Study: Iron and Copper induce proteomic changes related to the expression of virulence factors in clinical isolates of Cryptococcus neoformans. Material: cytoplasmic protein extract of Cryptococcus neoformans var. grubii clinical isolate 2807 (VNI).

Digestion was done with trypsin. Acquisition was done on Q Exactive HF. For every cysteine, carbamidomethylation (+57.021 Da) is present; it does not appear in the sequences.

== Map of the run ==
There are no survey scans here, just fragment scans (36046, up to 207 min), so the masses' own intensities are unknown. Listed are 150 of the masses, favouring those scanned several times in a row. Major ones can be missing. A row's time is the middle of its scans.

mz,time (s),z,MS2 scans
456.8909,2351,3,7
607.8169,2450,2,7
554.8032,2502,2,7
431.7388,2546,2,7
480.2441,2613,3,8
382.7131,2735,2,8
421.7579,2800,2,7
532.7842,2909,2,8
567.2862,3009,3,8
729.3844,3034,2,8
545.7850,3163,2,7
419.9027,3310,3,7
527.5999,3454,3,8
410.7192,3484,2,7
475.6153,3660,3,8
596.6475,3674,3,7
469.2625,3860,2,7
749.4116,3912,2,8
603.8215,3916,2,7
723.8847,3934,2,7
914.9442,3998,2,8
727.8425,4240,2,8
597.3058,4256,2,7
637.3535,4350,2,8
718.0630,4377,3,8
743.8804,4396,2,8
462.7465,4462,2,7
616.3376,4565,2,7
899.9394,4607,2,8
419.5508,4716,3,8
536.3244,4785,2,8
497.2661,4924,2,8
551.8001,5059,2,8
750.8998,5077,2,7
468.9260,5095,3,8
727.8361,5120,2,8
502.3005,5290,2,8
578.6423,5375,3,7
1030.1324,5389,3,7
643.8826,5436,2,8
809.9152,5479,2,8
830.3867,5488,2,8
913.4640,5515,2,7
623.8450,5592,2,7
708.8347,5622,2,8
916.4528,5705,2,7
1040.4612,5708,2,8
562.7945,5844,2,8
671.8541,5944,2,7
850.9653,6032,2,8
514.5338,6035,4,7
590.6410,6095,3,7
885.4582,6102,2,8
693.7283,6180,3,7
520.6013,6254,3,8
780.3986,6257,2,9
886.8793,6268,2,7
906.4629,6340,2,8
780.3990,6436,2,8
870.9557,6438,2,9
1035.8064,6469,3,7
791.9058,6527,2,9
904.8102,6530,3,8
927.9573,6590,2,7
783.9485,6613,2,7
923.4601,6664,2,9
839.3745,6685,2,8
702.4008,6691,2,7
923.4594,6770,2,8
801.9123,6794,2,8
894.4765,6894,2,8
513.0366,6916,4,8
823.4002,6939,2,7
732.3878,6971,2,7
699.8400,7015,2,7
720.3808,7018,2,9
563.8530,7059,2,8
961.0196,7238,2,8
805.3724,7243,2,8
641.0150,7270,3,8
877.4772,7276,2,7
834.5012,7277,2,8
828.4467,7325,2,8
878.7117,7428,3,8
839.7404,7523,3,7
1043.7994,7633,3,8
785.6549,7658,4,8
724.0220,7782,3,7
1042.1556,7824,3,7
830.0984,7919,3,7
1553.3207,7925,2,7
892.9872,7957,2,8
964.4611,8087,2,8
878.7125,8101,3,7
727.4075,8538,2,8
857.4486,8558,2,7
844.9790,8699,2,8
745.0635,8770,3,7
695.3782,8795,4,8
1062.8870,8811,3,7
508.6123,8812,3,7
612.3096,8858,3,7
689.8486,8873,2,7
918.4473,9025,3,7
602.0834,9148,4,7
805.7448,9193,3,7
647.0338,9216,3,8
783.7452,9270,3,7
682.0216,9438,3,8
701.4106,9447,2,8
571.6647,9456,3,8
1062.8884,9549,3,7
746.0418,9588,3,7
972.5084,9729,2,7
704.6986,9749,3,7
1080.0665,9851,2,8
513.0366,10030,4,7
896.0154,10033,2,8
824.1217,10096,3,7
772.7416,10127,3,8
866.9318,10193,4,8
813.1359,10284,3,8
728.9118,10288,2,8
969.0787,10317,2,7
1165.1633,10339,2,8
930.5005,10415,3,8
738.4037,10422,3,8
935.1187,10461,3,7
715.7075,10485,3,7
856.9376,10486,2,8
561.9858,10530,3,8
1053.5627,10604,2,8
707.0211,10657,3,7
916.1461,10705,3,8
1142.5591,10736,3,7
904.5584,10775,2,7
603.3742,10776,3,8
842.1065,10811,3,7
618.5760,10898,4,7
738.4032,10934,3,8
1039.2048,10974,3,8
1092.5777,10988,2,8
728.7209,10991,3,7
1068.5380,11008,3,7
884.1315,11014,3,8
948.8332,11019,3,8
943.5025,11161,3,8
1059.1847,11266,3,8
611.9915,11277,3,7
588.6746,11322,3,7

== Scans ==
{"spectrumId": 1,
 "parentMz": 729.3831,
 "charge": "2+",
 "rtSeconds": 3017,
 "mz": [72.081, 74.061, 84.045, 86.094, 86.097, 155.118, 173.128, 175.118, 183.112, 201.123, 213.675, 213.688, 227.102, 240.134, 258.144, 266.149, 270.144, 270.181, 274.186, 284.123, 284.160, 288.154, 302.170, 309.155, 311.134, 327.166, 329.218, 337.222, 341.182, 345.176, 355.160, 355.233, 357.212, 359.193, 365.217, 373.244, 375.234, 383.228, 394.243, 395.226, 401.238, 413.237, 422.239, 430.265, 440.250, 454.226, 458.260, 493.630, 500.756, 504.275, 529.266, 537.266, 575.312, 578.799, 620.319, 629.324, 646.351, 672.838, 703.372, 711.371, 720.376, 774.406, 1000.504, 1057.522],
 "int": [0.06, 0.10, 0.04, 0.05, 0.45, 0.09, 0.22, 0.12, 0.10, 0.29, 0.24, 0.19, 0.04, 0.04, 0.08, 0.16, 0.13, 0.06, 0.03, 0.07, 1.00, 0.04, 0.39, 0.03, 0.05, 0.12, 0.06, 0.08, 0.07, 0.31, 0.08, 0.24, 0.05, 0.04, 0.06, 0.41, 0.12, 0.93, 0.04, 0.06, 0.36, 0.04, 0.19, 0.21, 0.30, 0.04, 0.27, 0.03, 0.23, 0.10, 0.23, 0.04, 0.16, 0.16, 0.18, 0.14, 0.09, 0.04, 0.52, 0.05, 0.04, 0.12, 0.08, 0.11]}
Fragment assignments: 175.118 y1 +R; 274.186 y2 +V; 375.234 y3 +T; 504.275 y4 +E; 575.312 y5 +A; 646.351 y6 +A; 703.372 y7 +G; 774.406 y8 +A; 1000.504 y10 +PE; 500.756 y10++; 1057.522 y11 +G; 529.266 y11++; 578.799 y12++ +V; 629.324 y13++ +T; 672.838 y14++ +S; 201.123 b2 +IS; 302.170 b3 +T; 401.238 b4 +V; 458.260 b5 +G; 620.319 y13-H2O++; 183.112 b2-H2O; 284.160 b3-H2O; 383.228 b4-H2O; 440.250 b5-H2O; 173.128 a2; 373.244 a4; 430.265 a5; 720.376 precursor-H2O++; 227.102 PE internal; 240.134 TVG-H2O internal; 258.144 TVG internal; 270.144 STV-H2O internal; 284.123 GPE internal; 288.154 STV internal; 345.176 STVG internal; 355.160 GPEA internal; 72.081 imm(V); 74.061 imm(T); 84.045 imm(E-H2O); 86.097 imm(L/I)
Sequence: ISTVGPEAGAAETVR
Reliability: 0.99
Close rivals: n/a
From: Catalase (CNAG_05256, J9VJW0)

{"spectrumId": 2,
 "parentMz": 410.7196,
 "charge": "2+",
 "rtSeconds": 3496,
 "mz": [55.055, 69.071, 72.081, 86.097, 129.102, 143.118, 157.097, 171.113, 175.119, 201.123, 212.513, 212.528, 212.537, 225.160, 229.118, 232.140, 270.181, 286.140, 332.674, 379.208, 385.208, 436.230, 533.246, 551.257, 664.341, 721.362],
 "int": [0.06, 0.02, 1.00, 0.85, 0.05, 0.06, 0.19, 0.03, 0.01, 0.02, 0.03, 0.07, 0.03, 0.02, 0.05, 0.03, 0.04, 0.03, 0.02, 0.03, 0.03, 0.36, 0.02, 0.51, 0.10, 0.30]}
Fragment assignments: 175.119 y1 +R; 232.140 y2 +G; 379.208 y3 +F; 436.230 y4 +G; 551.257 y5 +N(+0.98); 664.341 y6 +I; 332.674 y6++; 721.362 y7 +G; 157.097 b2 +VG; 270.181 b3 +I; 385.208 b4 +N(+0.98); 129.102 a2; 143.118 GI-CO internal; 171.113 GI internal; 201.123 IN(+0.98)-CO internal; 229.118 IN(+0.98) internal; 286.140 GIN(+0.98) internal; 72.081 imm(V); 86.097 imm(L/I)
Sequence: VGIN(+0.98)GFGR
Reliability: 0.99
Close rivals: n/a
From: Glyceraldehyde-3-phosphate dehydrogenase (CNAG_06699, J9VRH1)

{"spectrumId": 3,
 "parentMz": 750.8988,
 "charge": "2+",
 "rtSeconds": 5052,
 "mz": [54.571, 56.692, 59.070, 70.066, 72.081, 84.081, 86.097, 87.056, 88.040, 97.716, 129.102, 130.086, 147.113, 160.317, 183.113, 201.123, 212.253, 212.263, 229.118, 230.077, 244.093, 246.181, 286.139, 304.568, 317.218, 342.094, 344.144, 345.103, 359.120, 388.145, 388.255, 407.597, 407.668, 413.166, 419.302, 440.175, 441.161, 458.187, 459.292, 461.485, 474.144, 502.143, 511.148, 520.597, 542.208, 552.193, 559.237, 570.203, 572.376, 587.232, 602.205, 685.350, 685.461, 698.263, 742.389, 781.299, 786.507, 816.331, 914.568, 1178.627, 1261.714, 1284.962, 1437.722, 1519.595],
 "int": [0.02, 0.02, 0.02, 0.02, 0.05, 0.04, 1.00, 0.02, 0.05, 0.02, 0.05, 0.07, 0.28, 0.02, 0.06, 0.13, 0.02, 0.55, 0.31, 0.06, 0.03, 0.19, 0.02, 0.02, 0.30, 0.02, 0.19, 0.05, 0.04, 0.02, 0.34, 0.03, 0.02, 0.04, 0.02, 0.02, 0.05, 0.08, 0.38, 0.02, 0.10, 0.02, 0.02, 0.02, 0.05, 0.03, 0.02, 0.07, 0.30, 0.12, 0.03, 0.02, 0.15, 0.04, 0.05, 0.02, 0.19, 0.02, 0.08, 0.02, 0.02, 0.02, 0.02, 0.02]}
Fragment assignments: 147.113 y1 +K; 246.181 y2 +V; 317.218 y3 +A; 388.255 y4 +A; 459.292 y5 +A; 572.376 y6 +L; 685.461 y7 +L; 786.507 y8 +T; 914.568 y9 +Q; 229.118 b2 +ID; 344.144 b3 +D; 458.187 b4 +N; 587.232 b5 +E; 816.331 b7 +QT; 129.102 y1-H2O; 130.086 y1-NH3; 685.350 y13-H2O++; 440.175 b4-H2O; 441.161 b4-NH3; 570.203 b5-NH3; 698.263 b6-NH3; 201.123 a2; 559.237 a5; 742.389 precursor-NH3++; 230.077 DN internal; 244.093 NE internal; 345.103 DDN internal; 359.120 DNE internal; 474.144 DDNE internal; 72.081 imm(V); 84.081 imm(K-NH3); 86.097 imm(L/I); 87.056 imm(N); 88.040 imm(D)
Sequence: IDDNEQTLLAAAVK
Reliability: 0.99
Close rivals: n/a
From: malate dehydrogenase (CNAG_03266, J9VPV1)

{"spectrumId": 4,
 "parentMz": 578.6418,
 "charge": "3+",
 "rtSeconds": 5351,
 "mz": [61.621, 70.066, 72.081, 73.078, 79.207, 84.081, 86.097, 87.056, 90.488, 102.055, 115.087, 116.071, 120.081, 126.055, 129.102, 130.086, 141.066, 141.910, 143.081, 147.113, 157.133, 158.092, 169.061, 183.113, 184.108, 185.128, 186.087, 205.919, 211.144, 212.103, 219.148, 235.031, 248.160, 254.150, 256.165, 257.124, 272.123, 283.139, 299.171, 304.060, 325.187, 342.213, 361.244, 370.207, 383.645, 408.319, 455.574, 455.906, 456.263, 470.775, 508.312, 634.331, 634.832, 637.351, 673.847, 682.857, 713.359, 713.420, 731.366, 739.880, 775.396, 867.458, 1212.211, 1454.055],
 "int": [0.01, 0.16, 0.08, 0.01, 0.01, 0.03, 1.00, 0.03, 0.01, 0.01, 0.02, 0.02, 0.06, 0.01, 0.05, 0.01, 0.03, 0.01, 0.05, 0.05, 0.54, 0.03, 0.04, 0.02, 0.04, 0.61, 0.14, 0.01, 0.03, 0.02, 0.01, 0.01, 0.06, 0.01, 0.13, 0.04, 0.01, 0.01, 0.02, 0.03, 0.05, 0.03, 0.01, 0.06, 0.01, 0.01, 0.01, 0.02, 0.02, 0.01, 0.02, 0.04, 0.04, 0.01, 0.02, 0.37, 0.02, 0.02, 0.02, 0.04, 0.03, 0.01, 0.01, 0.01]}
Fragment assignments: 147.113 y1 +K; 248.160 y2 +T; 361.244 y3 +L; 508.312 y4 +F; 637.351 y5 +E; 634.331 y10++; 682.857 y11++ +P; 739.880 y12++ +N; 775.396 y13++ +A; 185.128 b2 +LA; 256.165 b3 +A; 370.207 b4 +N; 129.102 y1-H2O; 130.086 y1-NH3; 116.071 y2-NH3++; 673.847 y11-H2O++; 731.366 y12-NH3++; 157.133 a2; 342.213 a4; 867.458 precursor++; 115.087 AA-CO internal; 143.081 AA internal; 158.092 AN-CO internal; 184.108 NP-CO internal; 186.087 AN internal; 212.103 NP internal; 257.124 AAN internal; 283.139 ANP internal; 70.066 imm(P); 84.081 imm(K-NH3); 86.097 imm(L/I); 87.056 imm(N); 102.055 imm(E); 120.081 imm(F); 634.832 y10++ 13C
Sequence: LAANPPEEFKEFLTK
Reliability: 0.99
Close rivals: n/a
From: GST N-terminal domain-containing protein (CNAG_00139, J9VG04)

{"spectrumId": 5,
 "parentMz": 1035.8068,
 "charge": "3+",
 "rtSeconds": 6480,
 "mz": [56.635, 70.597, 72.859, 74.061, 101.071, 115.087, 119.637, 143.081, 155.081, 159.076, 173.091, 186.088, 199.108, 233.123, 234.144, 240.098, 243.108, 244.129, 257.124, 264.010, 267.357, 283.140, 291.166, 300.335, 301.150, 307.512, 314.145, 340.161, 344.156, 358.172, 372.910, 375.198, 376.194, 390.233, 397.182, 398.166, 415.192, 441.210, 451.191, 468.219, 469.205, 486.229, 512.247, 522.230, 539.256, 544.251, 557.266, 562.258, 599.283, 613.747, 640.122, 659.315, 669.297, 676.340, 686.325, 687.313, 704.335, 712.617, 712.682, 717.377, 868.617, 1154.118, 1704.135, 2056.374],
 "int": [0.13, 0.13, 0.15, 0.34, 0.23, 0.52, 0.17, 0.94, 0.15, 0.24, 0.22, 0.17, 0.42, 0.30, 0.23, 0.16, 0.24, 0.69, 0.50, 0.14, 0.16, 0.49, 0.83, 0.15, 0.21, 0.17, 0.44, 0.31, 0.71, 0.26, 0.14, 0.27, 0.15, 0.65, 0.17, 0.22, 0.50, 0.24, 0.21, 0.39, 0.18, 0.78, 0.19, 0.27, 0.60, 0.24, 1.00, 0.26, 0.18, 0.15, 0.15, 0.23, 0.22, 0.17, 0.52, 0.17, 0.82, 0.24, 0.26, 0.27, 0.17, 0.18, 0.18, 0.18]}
Fragment assignments: 74.061 y1++ +K; 234.144 y2 +S; 291.166 y3 +G; 390.233 y4 +V; 717.377 y7 +PTE; 143.081 b2 +AA; 244.129 b3 +T; 301.150 b4 +G; 358.172 b5 +G; 486.229 b6 +Q; 557.266 b7 +A; 704.335 b8 +F; 283.140 b4-H2O; 340.161 b5-H2O; 468.219 b6-H2O; 469.205 b6-NH3; 539.256 b7-H2O; 686.325 b8-H2O; 687.313 b8-NH3; 115.087 a2; 676.340 a8; 155.081 AT-H2O internal; 159.076 TG internal; 173.091 AT internal; 186.088 GQ internal; 199.108 PT internal; 243.108 GGQ internal; 257.124 GQA internal; 314.145 GGQA internal; 344.156 TGGQ internal; 101.071 imm(Q)
Sequence: AATGGQAFPQAVFDHWEEMNSNPTEVGSK
Reliability: 0.90
Close rivals: n/a
From: Elongation factor 2 (CNAG_06840, J9VJJ6)

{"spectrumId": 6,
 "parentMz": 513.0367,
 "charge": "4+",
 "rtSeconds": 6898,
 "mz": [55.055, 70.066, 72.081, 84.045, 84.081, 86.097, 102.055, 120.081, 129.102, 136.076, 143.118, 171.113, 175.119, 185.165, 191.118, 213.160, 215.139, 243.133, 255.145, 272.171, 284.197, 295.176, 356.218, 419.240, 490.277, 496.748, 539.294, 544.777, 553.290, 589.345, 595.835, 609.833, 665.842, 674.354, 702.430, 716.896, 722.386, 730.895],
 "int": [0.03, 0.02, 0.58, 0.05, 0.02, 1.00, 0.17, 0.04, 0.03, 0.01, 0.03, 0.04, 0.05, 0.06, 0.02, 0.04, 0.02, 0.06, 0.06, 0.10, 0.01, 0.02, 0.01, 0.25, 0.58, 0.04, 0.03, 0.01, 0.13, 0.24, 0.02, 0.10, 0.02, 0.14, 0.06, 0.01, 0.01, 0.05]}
Fragment assignments: 175.119 y1 +R; 272.171 y2 +P; 419.240 y3 +F; 490.277 y4 +A; 589.345 y5 +V; 295.176 y5++; 702.430 y6 +L; 496.748 b10++; 553.290 b11++ +L; 609.833 b12++ +L; 674.354 b13++ +E; 730.895 b14++ +L; 255.145 y2-NH3; 544.777 b11-NH3++; 665.842 b13-NH3++; 722.386 b14-NH3++; 143.118 GL-CO internal; 171.113 GL internal; 185.165 LV-CO internal; 213.160 LV internal; 215.139 LE-CO internal; 243.133 LE internal; 284.197 GLL internal; 356.218 LLE internal; 70.066 imm(P); 72.081 imm(V); 84.045 imm(E-H2O); 84.081 imm(K-NH3); 86.097 imm(L/I); 102.055 imm(E); 120.081 imm(F)
Sequence: KNHNGPLSSGLLELVAFPR
Reliability: 0.99
Close rivals: n/a
From: Glucose-methanol-choline oxidoreductase (CNAG_05258, J9VS38)

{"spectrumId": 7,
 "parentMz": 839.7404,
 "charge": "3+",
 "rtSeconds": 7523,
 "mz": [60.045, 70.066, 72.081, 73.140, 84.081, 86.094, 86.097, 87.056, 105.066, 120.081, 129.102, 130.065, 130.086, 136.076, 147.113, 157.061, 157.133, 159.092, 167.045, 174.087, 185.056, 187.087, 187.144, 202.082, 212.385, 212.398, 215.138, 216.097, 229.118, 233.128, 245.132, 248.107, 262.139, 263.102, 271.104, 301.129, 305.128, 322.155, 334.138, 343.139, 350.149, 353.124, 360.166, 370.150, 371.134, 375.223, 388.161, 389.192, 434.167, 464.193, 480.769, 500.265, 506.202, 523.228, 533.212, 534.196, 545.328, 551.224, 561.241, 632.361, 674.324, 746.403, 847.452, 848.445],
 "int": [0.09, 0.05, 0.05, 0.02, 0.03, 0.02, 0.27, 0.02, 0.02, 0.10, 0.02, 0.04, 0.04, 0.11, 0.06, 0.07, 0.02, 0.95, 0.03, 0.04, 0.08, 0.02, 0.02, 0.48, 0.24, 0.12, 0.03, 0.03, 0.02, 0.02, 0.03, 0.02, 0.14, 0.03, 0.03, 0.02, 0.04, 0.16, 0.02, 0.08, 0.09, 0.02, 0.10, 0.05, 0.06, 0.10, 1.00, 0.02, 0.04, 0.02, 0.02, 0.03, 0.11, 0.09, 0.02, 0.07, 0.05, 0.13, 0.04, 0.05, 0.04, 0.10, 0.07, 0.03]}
Fragment assignments: 147.113 y1 +K; 262.139 y2 +D; 375.223 y3 +L; 545.328 y5 +GL; 632.361 y6 +S; 746.403 y7 +N; 847.452 y8 +T; 480.769 y9++ +L; 202.082 b2 +SN; 388.161 b3 +W; 551.224 b4 +Y; 129.102 y1-H2O; 130.086 y1-NH3; 185.056 b2-NH3; 370.150 b3-H2O; 371.134 b3-NH3; 533.212 b4-H2O; 534.196 b4-NH3; 60.045 a1; 174.087 a2; 360.166 a3; 523.228 a4; 187.144 LT-CO internal; 215.138 LT internal; 216.097 TN internal; 229.118 DI internal; 263.102 FD internal; 301.129 NW internal; 322.155 WY-CO internal; 334.138 FDA internal; 350.149 WY internal; 389.192 PPGH internal; 464.193 NWY internal; 561.241 NWYP internal; 70.066 imm(P); 84.081 imm(K-NH3); 86.097 imm(L/I); 87.056 imm(N); 120.081 imm(F); 136.076 imm(Y); 159.092 imm(W)
Sequence: SNWYPPGHGDIFDALTNSGLLDK
Reliability: 0.99
Close rivals: n/a
From: UTP--glucose-1-phosphate uridylyltransferase (CNAG_02748, J9VMZ2)

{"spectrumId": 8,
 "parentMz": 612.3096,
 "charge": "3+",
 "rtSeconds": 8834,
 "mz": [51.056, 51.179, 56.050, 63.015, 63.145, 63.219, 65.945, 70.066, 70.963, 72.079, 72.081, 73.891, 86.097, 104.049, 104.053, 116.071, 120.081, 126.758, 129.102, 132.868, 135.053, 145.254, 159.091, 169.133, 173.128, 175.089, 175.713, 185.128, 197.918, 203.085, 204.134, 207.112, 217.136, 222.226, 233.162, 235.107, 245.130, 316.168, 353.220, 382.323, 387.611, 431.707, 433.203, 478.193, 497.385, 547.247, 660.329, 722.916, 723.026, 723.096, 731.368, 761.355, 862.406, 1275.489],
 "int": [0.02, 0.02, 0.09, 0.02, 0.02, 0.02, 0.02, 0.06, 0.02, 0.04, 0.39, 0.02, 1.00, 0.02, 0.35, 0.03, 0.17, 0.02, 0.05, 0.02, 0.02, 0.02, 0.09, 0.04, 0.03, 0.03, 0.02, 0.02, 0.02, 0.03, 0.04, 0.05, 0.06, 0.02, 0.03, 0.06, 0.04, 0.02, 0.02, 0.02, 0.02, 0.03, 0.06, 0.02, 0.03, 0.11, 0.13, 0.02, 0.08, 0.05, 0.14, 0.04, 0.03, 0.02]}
Fragment assignments: 204.134 y2 +GK; 433.203 y4 +ND; 547.247 y5 +N; 660.329 y6 +L; 731.368 y7 +A; 862.406 y8 +M; 431.707 y8++; 235.107 b2 +FS; 761.355 b7; 129.102 y1-H2O; 207.112 a2; 175.089 MA-CO internal; 185.128 AL internal; 203.085 MA internal; 217.136 LM-CO internal; 245.130 LM internal; 316.168 LMA internal; 353.220 PVGV internal; 70.066 imm(P); 72.081 imm(V); 86.097 imm(L/I); 104.053 imm(M); 120.081 imm(F); 159.091 imm(W)
Sequence: FSWSPVGVLMALNNDGK
Reliability: 0.99
Close rivals: n/a
From: Spermidine synthase (CNAG_03476, J9VTF4)

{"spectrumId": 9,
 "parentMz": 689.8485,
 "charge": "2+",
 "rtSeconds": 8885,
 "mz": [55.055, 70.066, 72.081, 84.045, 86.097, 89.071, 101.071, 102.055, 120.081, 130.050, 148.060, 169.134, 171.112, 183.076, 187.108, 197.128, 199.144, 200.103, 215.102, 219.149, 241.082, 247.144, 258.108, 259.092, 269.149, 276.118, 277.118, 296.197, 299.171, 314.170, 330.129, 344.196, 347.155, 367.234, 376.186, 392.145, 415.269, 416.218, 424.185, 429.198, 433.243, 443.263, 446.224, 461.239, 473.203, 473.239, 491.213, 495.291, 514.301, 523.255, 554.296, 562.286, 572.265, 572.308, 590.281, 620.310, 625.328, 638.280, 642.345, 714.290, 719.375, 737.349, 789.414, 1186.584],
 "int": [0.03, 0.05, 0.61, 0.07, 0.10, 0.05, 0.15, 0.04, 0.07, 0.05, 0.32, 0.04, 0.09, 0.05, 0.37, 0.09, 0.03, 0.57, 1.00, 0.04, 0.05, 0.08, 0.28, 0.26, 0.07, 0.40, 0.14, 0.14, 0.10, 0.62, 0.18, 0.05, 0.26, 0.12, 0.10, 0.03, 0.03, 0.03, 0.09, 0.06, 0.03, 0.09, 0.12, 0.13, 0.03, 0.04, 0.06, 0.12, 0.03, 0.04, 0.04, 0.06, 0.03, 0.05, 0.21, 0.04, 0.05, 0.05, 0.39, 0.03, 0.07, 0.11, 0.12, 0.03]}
Fragment assignments: 148.060 y1 +E; 276.118 y2 +Q; 347.155 y3 +A; 446.224 y4 +V; 642.345 y6 +PV; 789.414 y7 +F; 215.102 b2 +DV; 314.170 b3 +V; 461.239 b4 +F; 590.281 b5 +E; 737.349 b6 +F; 130.050 y1-H2O; 258.108 y2-H2O; 259.092 y2-NH3; 330.129 y3-NH3; 429.198 y4-NH3; 572.265 b5-H2O; 187.108 a2; 433.243 a4; 562.286 a5; 169.134 PV-CO internal; 171.112 VA internal; 197.128 PV internal; 199.144 VV internal; 200.103 AQ internal; 219.149 VF-CO internal; 247.144 VF internal; 277.118 FE internal; 296.197 PVV internal; 299.171 VAQ internal; 344.196 FPV internal; 367.234 PVVA internal; 376.186 VFE internal; 424.185 FEF internal; 443.263 FPVV internal; 473.239 EFPV internal; 495.291 PVVAQ internal; 523.255 VFEF internal; 70.066 imm(P); 72.081 imm(V); 84.045 imm(E-H2O); 101.071 imm(Q); 102.055 imm(E); 120.081 imm(F)
Sequence: DVVFEFPVVAQE
Reliability: 0.99
Close rivals: n/a
From: 40S ribosomal protein S7 (CNAG_04445, J9VZI7)

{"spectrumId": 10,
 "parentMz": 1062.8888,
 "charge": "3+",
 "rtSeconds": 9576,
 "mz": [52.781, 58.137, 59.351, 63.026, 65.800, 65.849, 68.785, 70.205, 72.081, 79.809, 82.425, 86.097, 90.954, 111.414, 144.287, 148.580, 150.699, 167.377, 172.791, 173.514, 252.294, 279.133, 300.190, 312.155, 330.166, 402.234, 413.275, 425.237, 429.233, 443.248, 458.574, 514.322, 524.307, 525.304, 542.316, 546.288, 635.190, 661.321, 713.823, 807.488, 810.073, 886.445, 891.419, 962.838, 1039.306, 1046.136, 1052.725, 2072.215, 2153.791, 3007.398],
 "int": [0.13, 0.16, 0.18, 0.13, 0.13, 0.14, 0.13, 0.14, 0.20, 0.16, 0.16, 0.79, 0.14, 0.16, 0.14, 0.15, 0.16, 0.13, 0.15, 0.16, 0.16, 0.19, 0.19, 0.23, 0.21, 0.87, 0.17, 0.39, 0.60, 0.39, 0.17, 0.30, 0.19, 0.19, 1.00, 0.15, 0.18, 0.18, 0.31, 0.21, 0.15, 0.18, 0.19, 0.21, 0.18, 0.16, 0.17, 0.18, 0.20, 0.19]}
Fragment assignments: 402.234 y4; 546.288 y6 +GS; 661.321 y7 +D; 330.166 b3 +IES; 443.248 b4 +L; 542.316 b5 +V; 312.155 b3-H2O; 425.237 b4-H2O; 524.307 b5-H2O; 514.322 a5; 300.190 SLV internal; 429.233 ESLV internal; 72.081 imm(V); 86.097 imm(L/I)
Sequence: IESLVPGSLLYVEANIDTITSPAAADGSPGTK
Reliability: 0.60
Close rivals: something unlisted (0.40)
From: Nucleic acid-binding protein (CNAG_01291, J9VN29), if the peptide is right

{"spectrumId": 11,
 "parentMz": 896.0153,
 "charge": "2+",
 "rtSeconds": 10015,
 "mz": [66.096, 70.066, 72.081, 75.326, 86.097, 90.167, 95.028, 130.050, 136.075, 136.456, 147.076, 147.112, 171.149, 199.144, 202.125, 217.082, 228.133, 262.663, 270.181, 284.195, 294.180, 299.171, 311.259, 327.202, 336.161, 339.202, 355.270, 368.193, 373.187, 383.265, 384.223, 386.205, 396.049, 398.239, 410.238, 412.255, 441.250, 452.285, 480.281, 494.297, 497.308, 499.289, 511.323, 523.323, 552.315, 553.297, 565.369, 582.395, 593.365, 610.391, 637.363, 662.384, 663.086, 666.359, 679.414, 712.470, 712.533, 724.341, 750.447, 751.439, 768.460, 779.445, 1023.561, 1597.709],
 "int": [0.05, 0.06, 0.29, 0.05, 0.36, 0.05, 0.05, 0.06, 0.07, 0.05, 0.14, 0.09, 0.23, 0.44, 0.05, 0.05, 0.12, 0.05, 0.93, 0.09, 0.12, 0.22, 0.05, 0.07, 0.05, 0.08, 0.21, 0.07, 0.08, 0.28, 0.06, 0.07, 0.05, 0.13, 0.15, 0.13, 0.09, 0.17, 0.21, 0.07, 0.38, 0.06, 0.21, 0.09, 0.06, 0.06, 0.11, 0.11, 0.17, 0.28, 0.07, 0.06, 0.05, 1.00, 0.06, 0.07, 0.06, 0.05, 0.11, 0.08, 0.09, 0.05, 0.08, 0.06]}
Fragment assignments: 147.112 y1 +K; 294.180 y2 +F; 441.250 y3 +F; 666.359 y5 +PQ; 779.445 y6 +I; 1023.561 y8 +PF; 199.144 b2 +VV; 270.181 b3 +A; 383.265 b4 +L; 497.308 b5 +N; 610.391 b6 +L; 768.460 b8 +SA; 480.281 b5-NH3; 593.365 b6-NH3; 679.414 b7-H2O; 750.447 b8-H2O; 751.439 b8-NH3; 171.149 a2; 355.270 a4; 582.395 a6; 228.133 LN internal; 284.195 VAL internal; 299.171 ALN internal; 339.202 IPQ internal; 373.187 PQF internal; 386.205 NLSA internal; 398.239 VALN internal; 412.255 ALNL internal; 70.066 imm(P); 72.081 imm(V); 86.097 imm(L/I)
Sequence: VVALNLSAPFIPQFFK
Reliability: 0.99
Close rivals: n/a
From: Adenosine kinase (CNAG_06489, J9W3F0)

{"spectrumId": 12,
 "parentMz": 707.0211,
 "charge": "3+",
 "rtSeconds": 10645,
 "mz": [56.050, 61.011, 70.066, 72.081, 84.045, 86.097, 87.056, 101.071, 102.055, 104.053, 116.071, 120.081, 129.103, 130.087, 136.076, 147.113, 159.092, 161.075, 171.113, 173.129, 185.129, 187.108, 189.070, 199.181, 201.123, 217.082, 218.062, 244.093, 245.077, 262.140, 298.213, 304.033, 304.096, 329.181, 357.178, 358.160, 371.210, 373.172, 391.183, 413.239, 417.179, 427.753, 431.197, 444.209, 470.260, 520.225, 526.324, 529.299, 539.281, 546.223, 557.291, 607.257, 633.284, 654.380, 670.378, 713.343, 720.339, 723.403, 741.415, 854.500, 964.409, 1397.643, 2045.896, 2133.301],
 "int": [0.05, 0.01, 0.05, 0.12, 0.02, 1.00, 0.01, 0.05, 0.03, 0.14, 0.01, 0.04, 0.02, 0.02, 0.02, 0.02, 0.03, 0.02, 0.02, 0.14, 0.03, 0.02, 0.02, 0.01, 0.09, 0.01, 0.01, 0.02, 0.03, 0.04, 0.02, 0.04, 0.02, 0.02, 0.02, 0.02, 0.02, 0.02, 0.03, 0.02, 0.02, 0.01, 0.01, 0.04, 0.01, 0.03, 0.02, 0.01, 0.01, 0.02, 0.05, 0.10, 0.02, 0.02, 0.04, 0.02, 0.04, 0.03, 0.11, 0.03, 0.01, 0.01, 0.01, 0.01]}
Fragment assignments: 147.113 y1 +K; 262.140 y2 +D; 391.183 y3 +E; 520.225 y4 +E; 607.257 y5 +S; 720.339 y6 +L; 964.409 y8 +DE; 633.284 y11++ +LGM; 201.123 b2 +SL; 329.181 b3 +Q; 444.209 b4 +D; 557.291 b5 +I; 670.378 b6 +I; 741.415 b7 +A; 854.500 b8 +I; 129.103 y1-H2O; 130.087 y1-NH3; 373.172 y3-H2O; 539.281 b5-H2O; 723.403 b7-H2O; 173.129 a2; 529.299 a5; 161.075 GM-CO internal; 171.113 LG internal; 185.129 IA internal; 189.070 GM internal; 217.082 SE internal; 244.093 QD internal; 245.077 DE internal; 298.213 IIA internal; 304.096 GMD internal; 357.178 LQD internal; 358.160 DEL internal; 413.239 DIIA internal; 417.179 LGMD internal; 470.260 LQDI internal; 84.045 imm(E-H2O); 86.097 imm(L/I); 101.071 imm(Q); 102.055 imm(E); 104.053 imm(M)
Sequence: SLQDIIAILGMDELSEEDK
Reliability: 0.99
Close rivals: n/a
From: ATP synthase subunit beta (CNAG_05918, J9VPP7)

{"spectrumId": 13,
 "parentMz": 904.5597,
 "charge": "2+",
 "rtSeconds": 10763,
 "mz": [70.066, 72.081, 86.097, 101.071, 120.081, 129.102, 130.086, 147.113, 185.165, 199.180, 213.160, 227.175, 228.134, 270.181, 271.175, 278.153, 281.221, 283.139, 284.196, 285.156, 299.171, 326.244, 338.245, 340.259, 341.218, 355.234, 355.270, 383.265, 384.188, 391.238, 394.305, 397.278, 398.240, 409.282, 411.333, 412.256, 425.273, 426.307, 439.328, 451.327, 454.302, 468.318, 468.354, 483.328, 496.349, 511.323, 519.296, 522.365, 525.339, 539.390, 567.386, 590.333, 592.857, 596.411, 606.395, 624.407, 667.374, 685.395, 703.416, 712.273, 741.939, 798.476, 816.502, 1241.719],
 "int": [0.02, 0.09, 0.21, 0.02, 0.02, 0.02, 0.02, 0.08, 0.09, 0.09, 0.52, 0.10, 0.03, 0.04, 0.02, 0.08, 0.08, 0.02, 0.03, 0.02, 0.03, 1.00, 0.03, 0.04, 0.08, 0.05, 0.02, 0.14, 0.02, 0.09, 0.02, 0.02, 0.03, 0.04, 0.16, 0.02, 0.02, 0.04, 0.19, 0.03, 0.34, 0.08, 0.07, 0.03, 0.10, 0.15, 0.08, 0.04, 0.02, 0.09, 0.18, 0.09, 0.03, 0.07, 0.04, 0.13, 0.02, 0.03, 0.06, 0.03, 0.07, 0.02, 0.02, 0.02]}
Fragment assignments: 147.113 y1 +K; 278.153 y2 +M; 391.238 y3 +L; 519.296 y4 +Q; 590.333 y5 +A; 703.416 y6 +L; 816.502 y7 +I; 592.857 y11++; 1241.719 y12 +G; 685.395 y14++ +GA; 741.939 y15++ +I; 798.476 y16++ +L; 213.160 b2 +VL; 326.244 b3 +L; 439.328 b4 +I; 496.349 b5 +G; 567.386 b6 +A; 624.407 b7 +G; 129.102 y1-H2O; 130.086 y1-NH3; 606.395 b7-H2O; 185.165 a2; 411.333 a4; 468.354 a5; 539.390 a6; 596.411 a7; 199.180 LL-CO internal; 227.175 LL internal; 283.139 GAGP internal; 284.196 LIG internal; 299.171 IGAG internal; 340.259 LLI internal; 355.234 LIGA internal; 397.278 LLIG internal; 70.066 imm(P); 72.081 imm(V); 86.097 imm(L/I); 101.071 imm(Q)
Sequence: VLLIGAGPTGLILAQLMK
Reliability: 0.99
Close rivals: n/a
From: Chlorophyll synthesis pathway protein BchC (CNAG_01558, J9VU15)

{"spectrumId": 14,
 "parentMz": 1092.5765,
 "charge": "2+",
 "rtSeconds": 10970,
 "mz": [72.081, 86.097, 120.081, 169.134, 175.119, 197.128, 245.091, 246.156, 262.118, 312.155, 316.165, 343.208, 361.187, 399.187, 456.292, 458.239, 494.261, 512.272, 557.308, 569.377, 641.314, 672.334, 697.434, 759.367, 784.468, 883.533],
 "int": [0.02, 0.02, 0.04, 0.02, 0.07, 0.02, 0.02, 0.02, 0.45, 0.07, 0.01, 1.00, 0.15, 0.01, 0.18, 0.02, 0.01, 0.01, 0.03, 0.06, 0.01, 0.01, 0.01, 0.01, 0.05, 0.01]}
Fragment assignments: 175.119 y1 +R; 246.156 y2 +A; 343.208 y3 +P; 456.292 y4 +L; 569.377 y5 +L; 697.434 y6 +Q; 784.468 y7 +S; 883.533 y8 +V; 262.118 b2 +FN; 361.187 b3 +V; 458.239 b4 +P; 557.308 b5 +V; 672.334 b6 +D; 759.367 b7 +S; 245.091 b2-NH3; 169.134 VP-CO internal; 197.128 VP internal; 312.155 PVD internal; 399.187 PVDS internal; 512.272 PVDSI internal; 641.314 PVDSIE internal; 72.081 imm(V); 86.097 imm(L/I); 120.081 imm(F)
Sequence: FNVPVDSIENWVSQLLPAR
Reliability: 0.99
Close rivals: n/a
From: Small subunit ribosomal protein S22-A (CNAG_01951, J9VXK6)

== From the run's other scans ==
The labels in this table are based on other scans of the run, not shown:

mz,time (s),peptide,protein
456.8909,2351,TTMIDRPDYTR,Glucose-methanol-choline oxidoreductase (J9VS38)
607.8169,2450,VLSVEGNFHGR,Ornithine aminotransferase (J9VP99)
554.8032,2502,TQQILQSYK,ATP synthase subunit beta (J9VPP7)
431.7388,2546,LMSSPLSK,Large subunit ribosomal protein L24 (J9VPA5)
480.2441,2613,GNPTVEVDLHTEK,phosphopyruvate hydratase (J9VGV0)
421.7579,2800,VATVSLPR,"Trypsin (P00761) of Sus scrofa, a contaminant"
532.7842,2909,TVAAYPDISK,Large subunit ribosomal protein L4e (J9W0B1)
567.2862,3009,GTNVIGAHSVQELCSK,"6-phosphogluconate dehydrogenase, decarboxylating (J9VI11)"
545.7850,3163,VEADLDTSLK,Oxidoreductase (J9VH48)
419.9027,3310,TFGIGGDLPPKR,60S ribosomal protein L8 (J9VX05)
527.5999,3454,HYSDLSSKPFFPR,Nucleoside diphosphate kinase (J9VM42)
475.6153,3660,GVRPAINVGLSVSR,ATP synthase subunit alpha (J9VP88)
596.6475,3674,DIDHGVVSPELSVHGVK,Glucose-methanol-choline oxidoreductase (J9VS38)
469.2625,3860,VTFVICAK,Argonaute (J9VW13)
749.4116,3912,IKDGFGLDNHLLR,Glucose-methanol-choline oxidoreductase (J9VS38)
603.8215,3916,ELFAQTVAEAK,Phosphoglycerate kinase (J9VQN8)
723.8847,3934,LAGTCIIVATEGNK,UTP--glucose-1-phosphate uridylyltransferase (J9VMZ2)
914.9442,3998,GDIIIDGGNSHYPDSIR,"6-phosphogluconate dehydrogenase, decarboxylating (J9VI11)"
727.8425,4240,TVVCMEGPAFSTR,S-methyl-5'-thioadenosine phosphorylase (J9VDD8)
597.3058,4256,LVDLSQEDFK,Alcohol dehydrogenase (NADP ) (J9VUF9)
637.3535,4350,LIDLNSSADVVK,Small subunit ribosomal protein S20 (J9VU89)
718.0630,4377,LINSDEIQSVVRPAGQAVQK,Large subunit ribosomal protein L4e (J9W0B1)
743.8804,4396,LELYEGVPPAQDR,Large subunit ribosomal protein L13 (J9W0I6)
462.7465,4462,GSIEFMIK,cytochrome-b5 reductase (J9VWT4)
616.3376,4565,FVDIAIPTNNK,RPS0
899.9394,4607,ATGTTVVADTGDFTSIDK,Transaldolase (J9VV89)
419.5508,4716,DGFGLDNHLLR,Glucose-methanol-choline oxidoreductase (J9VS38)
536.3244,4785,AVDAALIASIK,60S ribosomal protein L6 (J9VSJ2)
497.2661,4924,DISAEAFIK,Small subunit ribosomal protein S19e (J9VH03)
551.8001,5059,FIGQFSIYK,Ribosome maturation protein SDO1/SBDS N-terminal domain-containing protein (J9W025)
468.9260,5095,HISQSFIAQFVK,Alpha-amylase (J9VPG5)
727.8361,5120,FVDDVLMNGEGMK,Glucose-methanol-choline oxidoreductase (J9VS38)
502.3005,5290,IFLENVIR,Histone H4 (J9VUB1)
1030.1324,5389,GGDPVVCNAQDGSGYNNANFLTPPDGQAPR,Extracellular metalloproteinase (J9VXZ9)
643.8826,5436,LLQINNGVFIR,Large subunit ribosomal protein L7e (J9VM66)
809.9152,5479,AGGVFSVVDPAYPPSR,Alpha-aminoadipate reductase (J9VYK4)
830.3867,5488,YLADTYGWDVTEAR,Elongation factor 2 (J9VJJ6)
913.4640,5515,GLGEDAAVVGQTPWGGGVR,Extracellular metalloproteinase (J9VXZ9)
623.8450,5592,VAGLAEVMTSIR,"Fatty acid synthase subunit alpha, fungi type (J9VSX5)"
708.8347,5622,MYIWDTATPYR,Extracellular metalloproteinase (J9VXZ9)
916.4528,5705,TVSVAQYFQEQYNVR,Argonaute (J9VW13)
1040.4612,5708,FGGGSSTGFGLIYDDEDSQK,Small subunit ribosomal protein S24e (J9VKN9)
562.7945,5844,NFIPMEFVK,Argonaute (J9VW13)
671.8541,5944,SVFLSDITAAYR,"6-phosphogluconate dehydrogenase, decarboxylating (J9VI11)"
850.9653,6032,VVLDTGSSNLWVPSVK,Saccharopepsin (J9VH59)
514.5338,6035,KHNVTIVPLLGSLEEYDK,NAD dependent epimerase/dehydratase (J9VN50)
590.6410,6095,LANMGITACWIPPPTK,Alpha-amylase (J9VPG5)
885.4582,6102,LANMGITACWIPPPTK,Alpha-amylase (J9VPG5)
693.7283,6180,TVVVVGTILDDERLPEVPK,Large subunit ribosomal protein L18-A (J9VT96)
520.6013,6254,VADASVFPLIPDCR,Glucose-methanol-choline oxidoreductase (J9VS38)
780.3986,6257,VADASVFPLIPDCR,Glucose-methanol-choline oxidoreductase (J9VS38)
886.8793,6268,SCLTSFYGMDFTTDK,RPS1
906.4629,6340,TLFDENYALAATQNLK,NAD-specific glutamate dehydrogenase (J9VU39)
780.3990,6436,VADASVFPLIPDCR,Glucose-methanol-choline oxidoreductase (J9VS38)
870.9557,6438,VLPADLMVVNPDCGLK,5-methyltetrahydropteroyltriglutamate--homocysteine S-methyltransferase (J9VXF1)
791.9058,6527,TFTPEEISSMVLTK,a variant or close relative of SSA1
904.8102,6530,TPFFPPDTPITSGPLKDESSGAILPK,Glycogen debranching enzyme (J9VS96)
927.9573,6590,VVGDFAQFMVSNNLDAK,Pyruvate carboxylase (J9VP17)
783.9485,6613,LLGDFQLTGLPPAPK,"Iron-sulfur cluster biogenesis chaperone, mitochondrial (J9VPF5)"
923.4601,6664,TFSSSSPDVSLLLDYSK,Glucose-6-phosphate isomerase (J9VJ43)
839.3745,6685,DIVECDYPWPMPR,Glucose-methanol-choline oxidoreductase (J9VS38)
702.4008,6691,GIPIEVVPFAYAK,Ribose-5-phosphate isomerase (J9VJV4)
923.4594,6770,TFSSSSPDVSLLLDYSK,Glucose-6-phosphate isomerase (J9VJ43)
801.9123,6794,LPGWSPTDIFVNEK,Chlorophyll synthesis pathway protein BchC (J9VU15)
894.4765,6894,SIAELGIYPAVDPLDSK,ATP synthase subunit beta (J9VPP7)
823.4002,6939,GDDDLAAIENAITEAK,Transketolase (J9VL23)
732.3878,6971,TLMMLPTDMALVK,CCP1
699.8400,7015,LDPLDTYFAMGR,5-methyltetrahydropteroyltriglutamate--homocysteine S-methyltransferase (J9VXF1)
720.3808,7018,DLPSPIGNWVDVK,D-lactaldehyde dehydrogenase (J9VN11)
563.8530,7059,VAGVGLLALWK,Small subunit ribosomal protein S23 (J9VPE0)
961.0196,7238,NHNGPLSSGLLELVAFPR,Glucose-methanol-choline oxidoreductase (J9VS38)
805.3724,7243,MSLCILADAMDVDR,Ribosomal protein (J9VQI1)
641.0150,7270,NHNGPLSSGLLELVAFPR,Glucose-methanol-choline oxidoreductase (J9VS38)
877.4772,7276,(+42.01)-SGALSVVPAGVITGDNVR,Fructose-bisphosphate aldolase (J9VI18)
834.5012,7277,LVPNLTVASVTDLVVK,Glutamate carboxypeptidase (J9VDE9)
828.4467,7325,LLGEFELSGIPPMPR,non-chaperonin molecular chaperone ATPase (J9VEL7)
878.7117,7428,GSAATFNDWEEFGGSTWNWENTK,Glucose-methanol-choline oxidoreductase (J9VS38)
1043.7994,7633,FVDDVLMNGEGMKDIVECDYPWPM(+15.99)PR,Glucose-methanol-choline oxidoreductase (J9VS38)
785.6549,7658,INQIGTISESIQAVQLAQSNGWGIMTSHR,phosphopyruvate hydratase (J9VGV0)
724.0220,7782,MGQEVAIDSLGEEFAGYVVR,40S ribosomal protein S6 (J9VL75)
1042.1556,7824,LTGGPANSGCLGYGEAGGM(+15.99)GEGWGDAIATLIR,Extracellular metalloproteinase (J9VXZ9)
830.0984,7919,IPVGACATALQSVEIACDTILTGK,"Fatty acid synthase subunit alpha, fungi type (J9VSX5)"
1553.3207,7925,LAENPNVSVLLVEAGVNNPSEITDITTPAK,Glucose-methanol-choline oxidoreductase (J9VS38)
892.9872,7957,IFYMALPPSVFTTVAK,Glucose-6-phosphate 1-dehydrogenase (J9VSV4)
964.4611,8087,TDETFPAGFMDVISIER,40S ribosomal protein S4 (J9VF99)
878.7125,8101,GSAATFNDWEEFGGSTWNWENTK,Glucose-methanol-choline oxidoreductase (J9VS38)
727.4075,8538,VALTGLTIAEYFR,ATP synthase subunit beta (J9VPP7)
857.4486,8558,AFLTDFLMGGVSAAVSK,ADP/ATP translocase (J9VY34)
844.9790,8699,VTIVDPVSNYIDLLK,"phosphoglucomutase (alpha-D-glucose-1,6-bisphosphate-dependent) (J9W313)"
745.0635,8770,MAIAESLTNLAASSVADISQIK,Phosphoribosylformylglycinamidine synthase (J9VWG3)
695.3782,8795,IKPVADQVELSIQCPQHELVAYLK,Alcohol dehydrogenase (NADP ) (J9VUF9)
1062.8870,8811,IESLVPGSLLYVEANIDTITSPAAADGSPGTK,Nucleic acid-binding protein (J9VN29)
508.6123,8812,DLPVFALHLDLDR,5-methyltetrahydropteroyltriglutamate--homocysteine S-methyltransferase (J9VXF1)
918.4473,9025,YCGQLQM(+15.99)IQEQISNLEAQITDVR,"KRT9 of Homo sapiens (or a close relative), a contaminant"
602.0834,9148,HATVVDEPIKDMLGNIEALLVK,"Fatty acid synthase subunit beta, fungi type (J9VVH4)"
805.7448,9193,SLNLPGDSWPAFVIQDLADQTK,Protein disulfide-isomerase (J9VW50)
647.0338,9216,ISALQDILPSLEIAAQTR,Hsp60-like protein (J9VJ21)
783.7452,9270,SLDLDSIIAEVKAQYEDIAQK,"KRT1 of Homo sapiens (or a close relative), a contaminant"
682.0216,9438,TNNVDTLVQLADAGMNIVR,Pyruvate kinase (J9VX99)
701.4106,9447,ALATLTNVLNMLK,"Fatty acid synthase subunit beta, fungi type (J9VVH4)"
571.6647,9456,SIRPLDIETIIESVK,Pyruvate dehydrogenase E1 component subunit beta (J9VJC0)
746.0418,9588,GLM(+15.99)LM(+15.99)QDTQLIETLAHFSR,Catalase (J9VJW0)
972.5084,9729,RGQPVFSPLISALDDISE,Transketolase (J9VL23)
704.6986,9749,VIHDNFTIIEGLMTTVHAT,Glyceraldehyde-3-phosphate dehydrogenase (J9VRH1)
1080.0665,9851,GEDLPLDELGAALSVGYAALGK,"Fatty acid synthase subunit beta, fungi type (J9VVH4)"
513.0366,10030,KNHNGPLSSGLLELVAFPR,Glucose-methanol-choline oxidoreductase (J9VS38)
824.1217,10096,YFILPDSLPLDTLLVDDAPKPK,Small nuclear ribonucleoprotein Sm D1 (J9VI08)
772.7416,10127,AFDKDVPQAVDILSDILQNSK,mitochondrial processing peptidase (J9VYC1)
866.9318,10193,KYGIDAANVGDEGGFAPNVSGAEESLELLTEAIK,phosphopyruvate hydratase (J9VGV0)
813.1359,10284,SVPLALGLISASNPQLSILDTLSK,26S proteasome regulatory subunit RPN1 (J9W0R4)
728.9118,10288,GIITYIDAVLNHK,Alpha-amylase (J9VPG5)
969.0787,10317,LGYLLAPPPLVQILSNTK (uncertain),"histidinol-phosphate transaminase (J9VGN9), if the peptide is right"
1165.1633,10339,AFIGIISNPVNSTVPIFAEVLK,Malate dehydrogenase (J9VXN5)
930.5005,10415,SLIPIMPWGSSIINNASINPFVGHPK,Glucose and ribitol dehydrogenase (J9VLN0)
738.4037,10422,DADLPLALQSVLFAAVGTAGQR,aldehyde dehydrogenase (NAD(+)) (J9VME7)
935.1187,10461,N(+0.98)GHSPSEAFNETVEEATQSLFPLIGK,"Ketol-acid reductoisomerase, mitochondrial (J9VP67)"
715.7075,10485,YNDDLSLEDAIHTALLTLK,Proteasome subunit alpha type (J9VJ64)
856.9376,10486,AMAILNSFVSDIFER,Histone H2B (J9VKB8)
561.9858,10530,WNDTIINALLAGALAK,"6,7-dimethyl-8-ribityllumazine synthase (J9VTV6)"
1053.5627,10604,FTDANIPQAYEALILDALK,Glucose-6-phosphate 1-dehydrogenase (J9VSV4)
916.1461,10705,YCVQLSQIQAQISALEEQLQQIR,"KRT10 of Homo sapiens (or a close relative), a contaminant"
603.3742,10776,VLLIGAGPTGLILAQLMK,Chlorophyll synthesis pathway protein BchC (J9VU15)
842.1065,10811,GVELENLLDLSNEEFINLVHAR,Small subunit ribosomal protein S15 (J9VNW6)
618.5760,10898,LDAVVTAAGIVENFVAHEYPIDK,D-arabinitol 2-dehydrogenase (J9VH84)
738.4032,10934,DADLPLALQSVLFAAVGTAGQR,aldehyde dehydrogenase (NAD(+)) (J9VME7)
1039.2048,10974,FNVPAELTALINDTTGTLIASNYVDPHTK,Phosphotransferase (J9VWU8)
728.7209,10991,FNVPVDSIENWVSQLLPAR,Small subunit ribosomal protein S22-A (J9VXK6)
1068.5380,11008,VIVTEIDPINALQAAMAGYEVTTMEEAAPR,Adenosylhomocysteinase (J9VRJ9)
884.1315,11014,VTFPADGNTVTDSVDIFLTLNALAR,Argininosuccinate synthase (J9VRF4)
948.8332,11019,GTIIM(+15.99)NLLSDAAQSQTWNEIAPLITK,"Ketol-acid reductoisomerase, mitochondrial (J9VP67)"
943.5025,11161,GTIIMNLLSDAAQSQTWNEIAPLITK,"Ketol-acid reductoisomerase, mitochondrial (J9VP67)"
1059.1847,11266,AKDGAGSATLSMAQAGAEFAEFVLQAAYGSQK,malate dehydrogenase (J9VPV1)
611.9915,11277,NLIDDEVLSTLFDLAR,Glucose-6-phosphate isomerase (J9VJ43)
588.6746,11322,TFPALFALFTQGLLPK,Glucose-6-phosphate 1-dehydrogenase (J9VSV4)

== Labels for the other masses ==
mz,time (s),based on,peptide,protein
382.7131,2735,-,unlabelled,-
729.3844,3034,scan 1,ISTVGPEAGAAETVR,Catalase (J9VJW0)
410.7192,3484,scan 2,VGIN(+0.98)GFGR,Glyceraldehyde-3-phosphate dehydrogenase (J9VRH1)
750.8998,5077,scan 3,IDDNEQTLLAAAVK,malate dehydrogenase (J9VPV1)
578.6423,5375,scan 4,LAANPPEEFKEFLTK,GST N-terminal domain-containing protein (J9VG04)
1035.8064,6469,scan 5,AATGGQAFPQAVFDHWEEMNSNPTEVGSK,Elongation factor 2 (J9VJJ6)
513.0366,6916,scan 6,KNHNGPLSSGLLELVAFPR,Glucose-methanol-choline oxidoreductase (J9VS38)
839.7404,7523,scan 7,SNWYPPGHGDIFDALTNSGLLDK,UTP--glucose-1-phosphate uridylyltransferase (J9VMZ2)
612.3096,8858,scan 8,FSWSPVGVLMALNNDGK,Spermidine synthase (J9VTF4)
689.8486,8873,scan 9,DVVFEFPVVAQE,40S ribosomal protein S7 (J9VZI7)
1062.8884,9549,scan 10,IESLVPGSLLYVEANIDTITSPAAADGSPGTK (uncertain),"Nucleic acid-binding protein (J9VN29), if the peptide is right"
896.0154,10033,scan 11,VVALNLSAPFIPQFFK,Adenosine kinase (J9W3F0)
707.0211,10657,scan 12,SLQDIIAILGMDELSEEDK,ATP synthase subunit beta (J9VPP7)
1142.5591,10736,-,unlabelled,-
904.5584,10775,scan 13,VLLIGAGPTGLILAQLMK,Chlorophyll synthesis pathway protein BchC (J9VU15)
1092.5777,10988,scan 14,FNVPVDSIENWVSQLLPAR,Small subunit ribosomal protein S22-A (J9VXK6)

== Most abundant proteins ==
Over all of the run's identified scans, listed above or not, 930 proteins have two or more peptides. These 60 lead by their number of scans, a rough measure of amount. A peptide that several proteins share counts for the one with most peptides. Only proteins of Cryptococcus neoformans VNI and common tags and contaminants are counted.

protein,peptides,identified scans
"Glucose-methanol-choline oxidoreductase (CNAG_05258, J9VS38)",74,1997
"phosphopyruvate hydratase (CNAG_03072, J9VGV0)",36,1268
"Fructose-bisphosphate aldolase (CNAG_06770, J9VI18)",27,644
"6-phosphogluconate dehydrogenase, decarboxylating (CNAG_07561, J9VI11)",44,495
"Fatty acid synthase subunit beta, fungi type (CNAG_02099, J9VVH4)",101,438
"Glyceraldehyde-3-phosphate dehydrogenase (CNAG_06699, J9VRH1)",39,413
"Transcriptional coregulator SSA1 (SSA1, J9VZ70)",46,382
"5-methyltetrahydropteroyltriglutamate--homocysteine S-methyltransferase (CNAG_01890, J9VXF1)",62,341
"ATP synthase subunit beta (CNAG_05918, J9VPP7)",30,335
"Cerevisin (CNAG_04625, J9W0L4)",16,327
"Extracellular metalloproteinase (CNAG_04735, J9VXZ9)",15,318
"Transaldolase (CNAG_01984, J9VV89)",32,308
"Fatty acid synthase subunit alpha, fungi type (CNAG_02100, J9VSX5)",66,290
"Catalase (CNAG_05256, J9VJW0)",34,284
"S-methyl-5'-thioadenosine phosphorylase (CNAG_00165, J9VDD8)",32,277
"GST N-terminal domain-containing protein (CNAG_00139, J9VG04)",24,260
"Protein BMH2 (CNAG_05235, J9VS17)",26,259
"UTP--glucose-1-phosphate uridylyltransferase (CNAG_02748, J9VMZ2)",24,256
"Transketolase (CNAG_07445, J9VL23)",35,252
"Pyruvate carboxylase (CNAG_05907, J9VP17)",57,230
"Polyubiquitin (CNAG_01920, J9VXH6)",12,228
"Adenosylhomocysteinase (CNAG_00886, J9VRJ9)",31,221
"Alpha-amylase (CNAG_03146, J9VPG5)",22,206
"NAD-specific glutamate dehydrogenase (CNAG_00879, J9VU39)",45,205
"Chlorophyll synthesis pathway protein BchC (CNAG_01558, J9VU15)",25,193
"alcohol dehydrogenase (CNAG_07745, J9VTL4)",24,189
"Hsp60-like protein (CNAG_03891, J9VJ21)",41,184
"D-lactaldehyde dehydrogenase (CNAG_02182, J9VN11)",25,181
"non-chaperonin molecular chaperone ATPase (CNAG_00334, J9VEL7)",28,177
"Argonaute (CNAG_04609, J9VW13)",47,175
"Glutamate dehydrogenase (CNAG_01577, J9VTK1)",24,172
"NAD(P)H:quinone oxidoreductase, type IV (CNAG_03936, J9VJ61)",4,170
"Alcohol dehydrogenase (NADP ) (CNAG_01896, J9VUF9)",25,168
"Phosphoketolase (CNAG_06923, J9VR37)",41,167
"NAD dependent epimerase/dehydratase (CNAG_02673, J9VN50)",24,167
"phosphoglucomutase (alpha-D-glucose-1,6-bisphosphate-dependent) (CNAG_06313, J9W313)",29,165
"ATP synthase subunit alpha (CNAG_05750, J9VP88)",29,162
"Triosephosphate isomerase (CNAG_02035, J9VT31)",15,161
"Glucose-6-phosphate isomerase (CNAG_03916, J9VJ43)",22,158
"Glycogen debranching enzyme (CNAG_04879, J9VS96)",55,155
"Saccharopepsin (CNAG_00581, J9VH59)",18,155
"Small ribosomal subunit protein uS5 (CNAG_06605, J9VW40)",16,150
"60S ribosomal protein L8 (CNAG_05555, J9VX05)",21,145
"Inorganic pyrophosphatase (CNAG_02545, J9VM09)",21,143
"Keratin, type I cytoskeletal 10 (KRT10, P13645, Homo sapiens), a common contaminant",22,137
"Phosphoglycerate kinase (CNAG_03358, J9VQN8)",29,135
"Heat shock 70kDa protein 4 (CNAG_06208, J9W2T4)",39,132
"Transketolase (CNAG_03040, J9VM30)",39,132
"Glutamate carboxypeptidase (CNAG_00176, J9VDE9)",26,132
"Large subunit ribosomal protein L4e (CNAG_04762, J9W0B1)",24,131
"Glucose-6-phosphate 1-dehydrogenase (CNAG_03245, J9VSV4)",28,129
"40S ribosomal protein S4 (CNAG_00640, J9VF99)",22,127
"Citrate synthase (CNAG_00061, J9VHV5)",24,121
"malate dehydrogenase (CNAG_03266, J9VPV1)",19,117
"Heat shock 70 kDa protein C (CNAG_06443, J9VW24)",21,115
"Large subunit ribosomal protein L7e (CNAG_00656, J9VM66)",18,115
"Oxidoreductase (CNAG_03983, J9VH48)",22,112
"Elongation factor 2 (CNAG_06840, J9VJJ6)",16,112
"ATP-citrate synthase (CNAG_04640, J9W0K1)",34,109
"Aminopeptidase 2 (CNAG_04009, J9VLP9)",45,108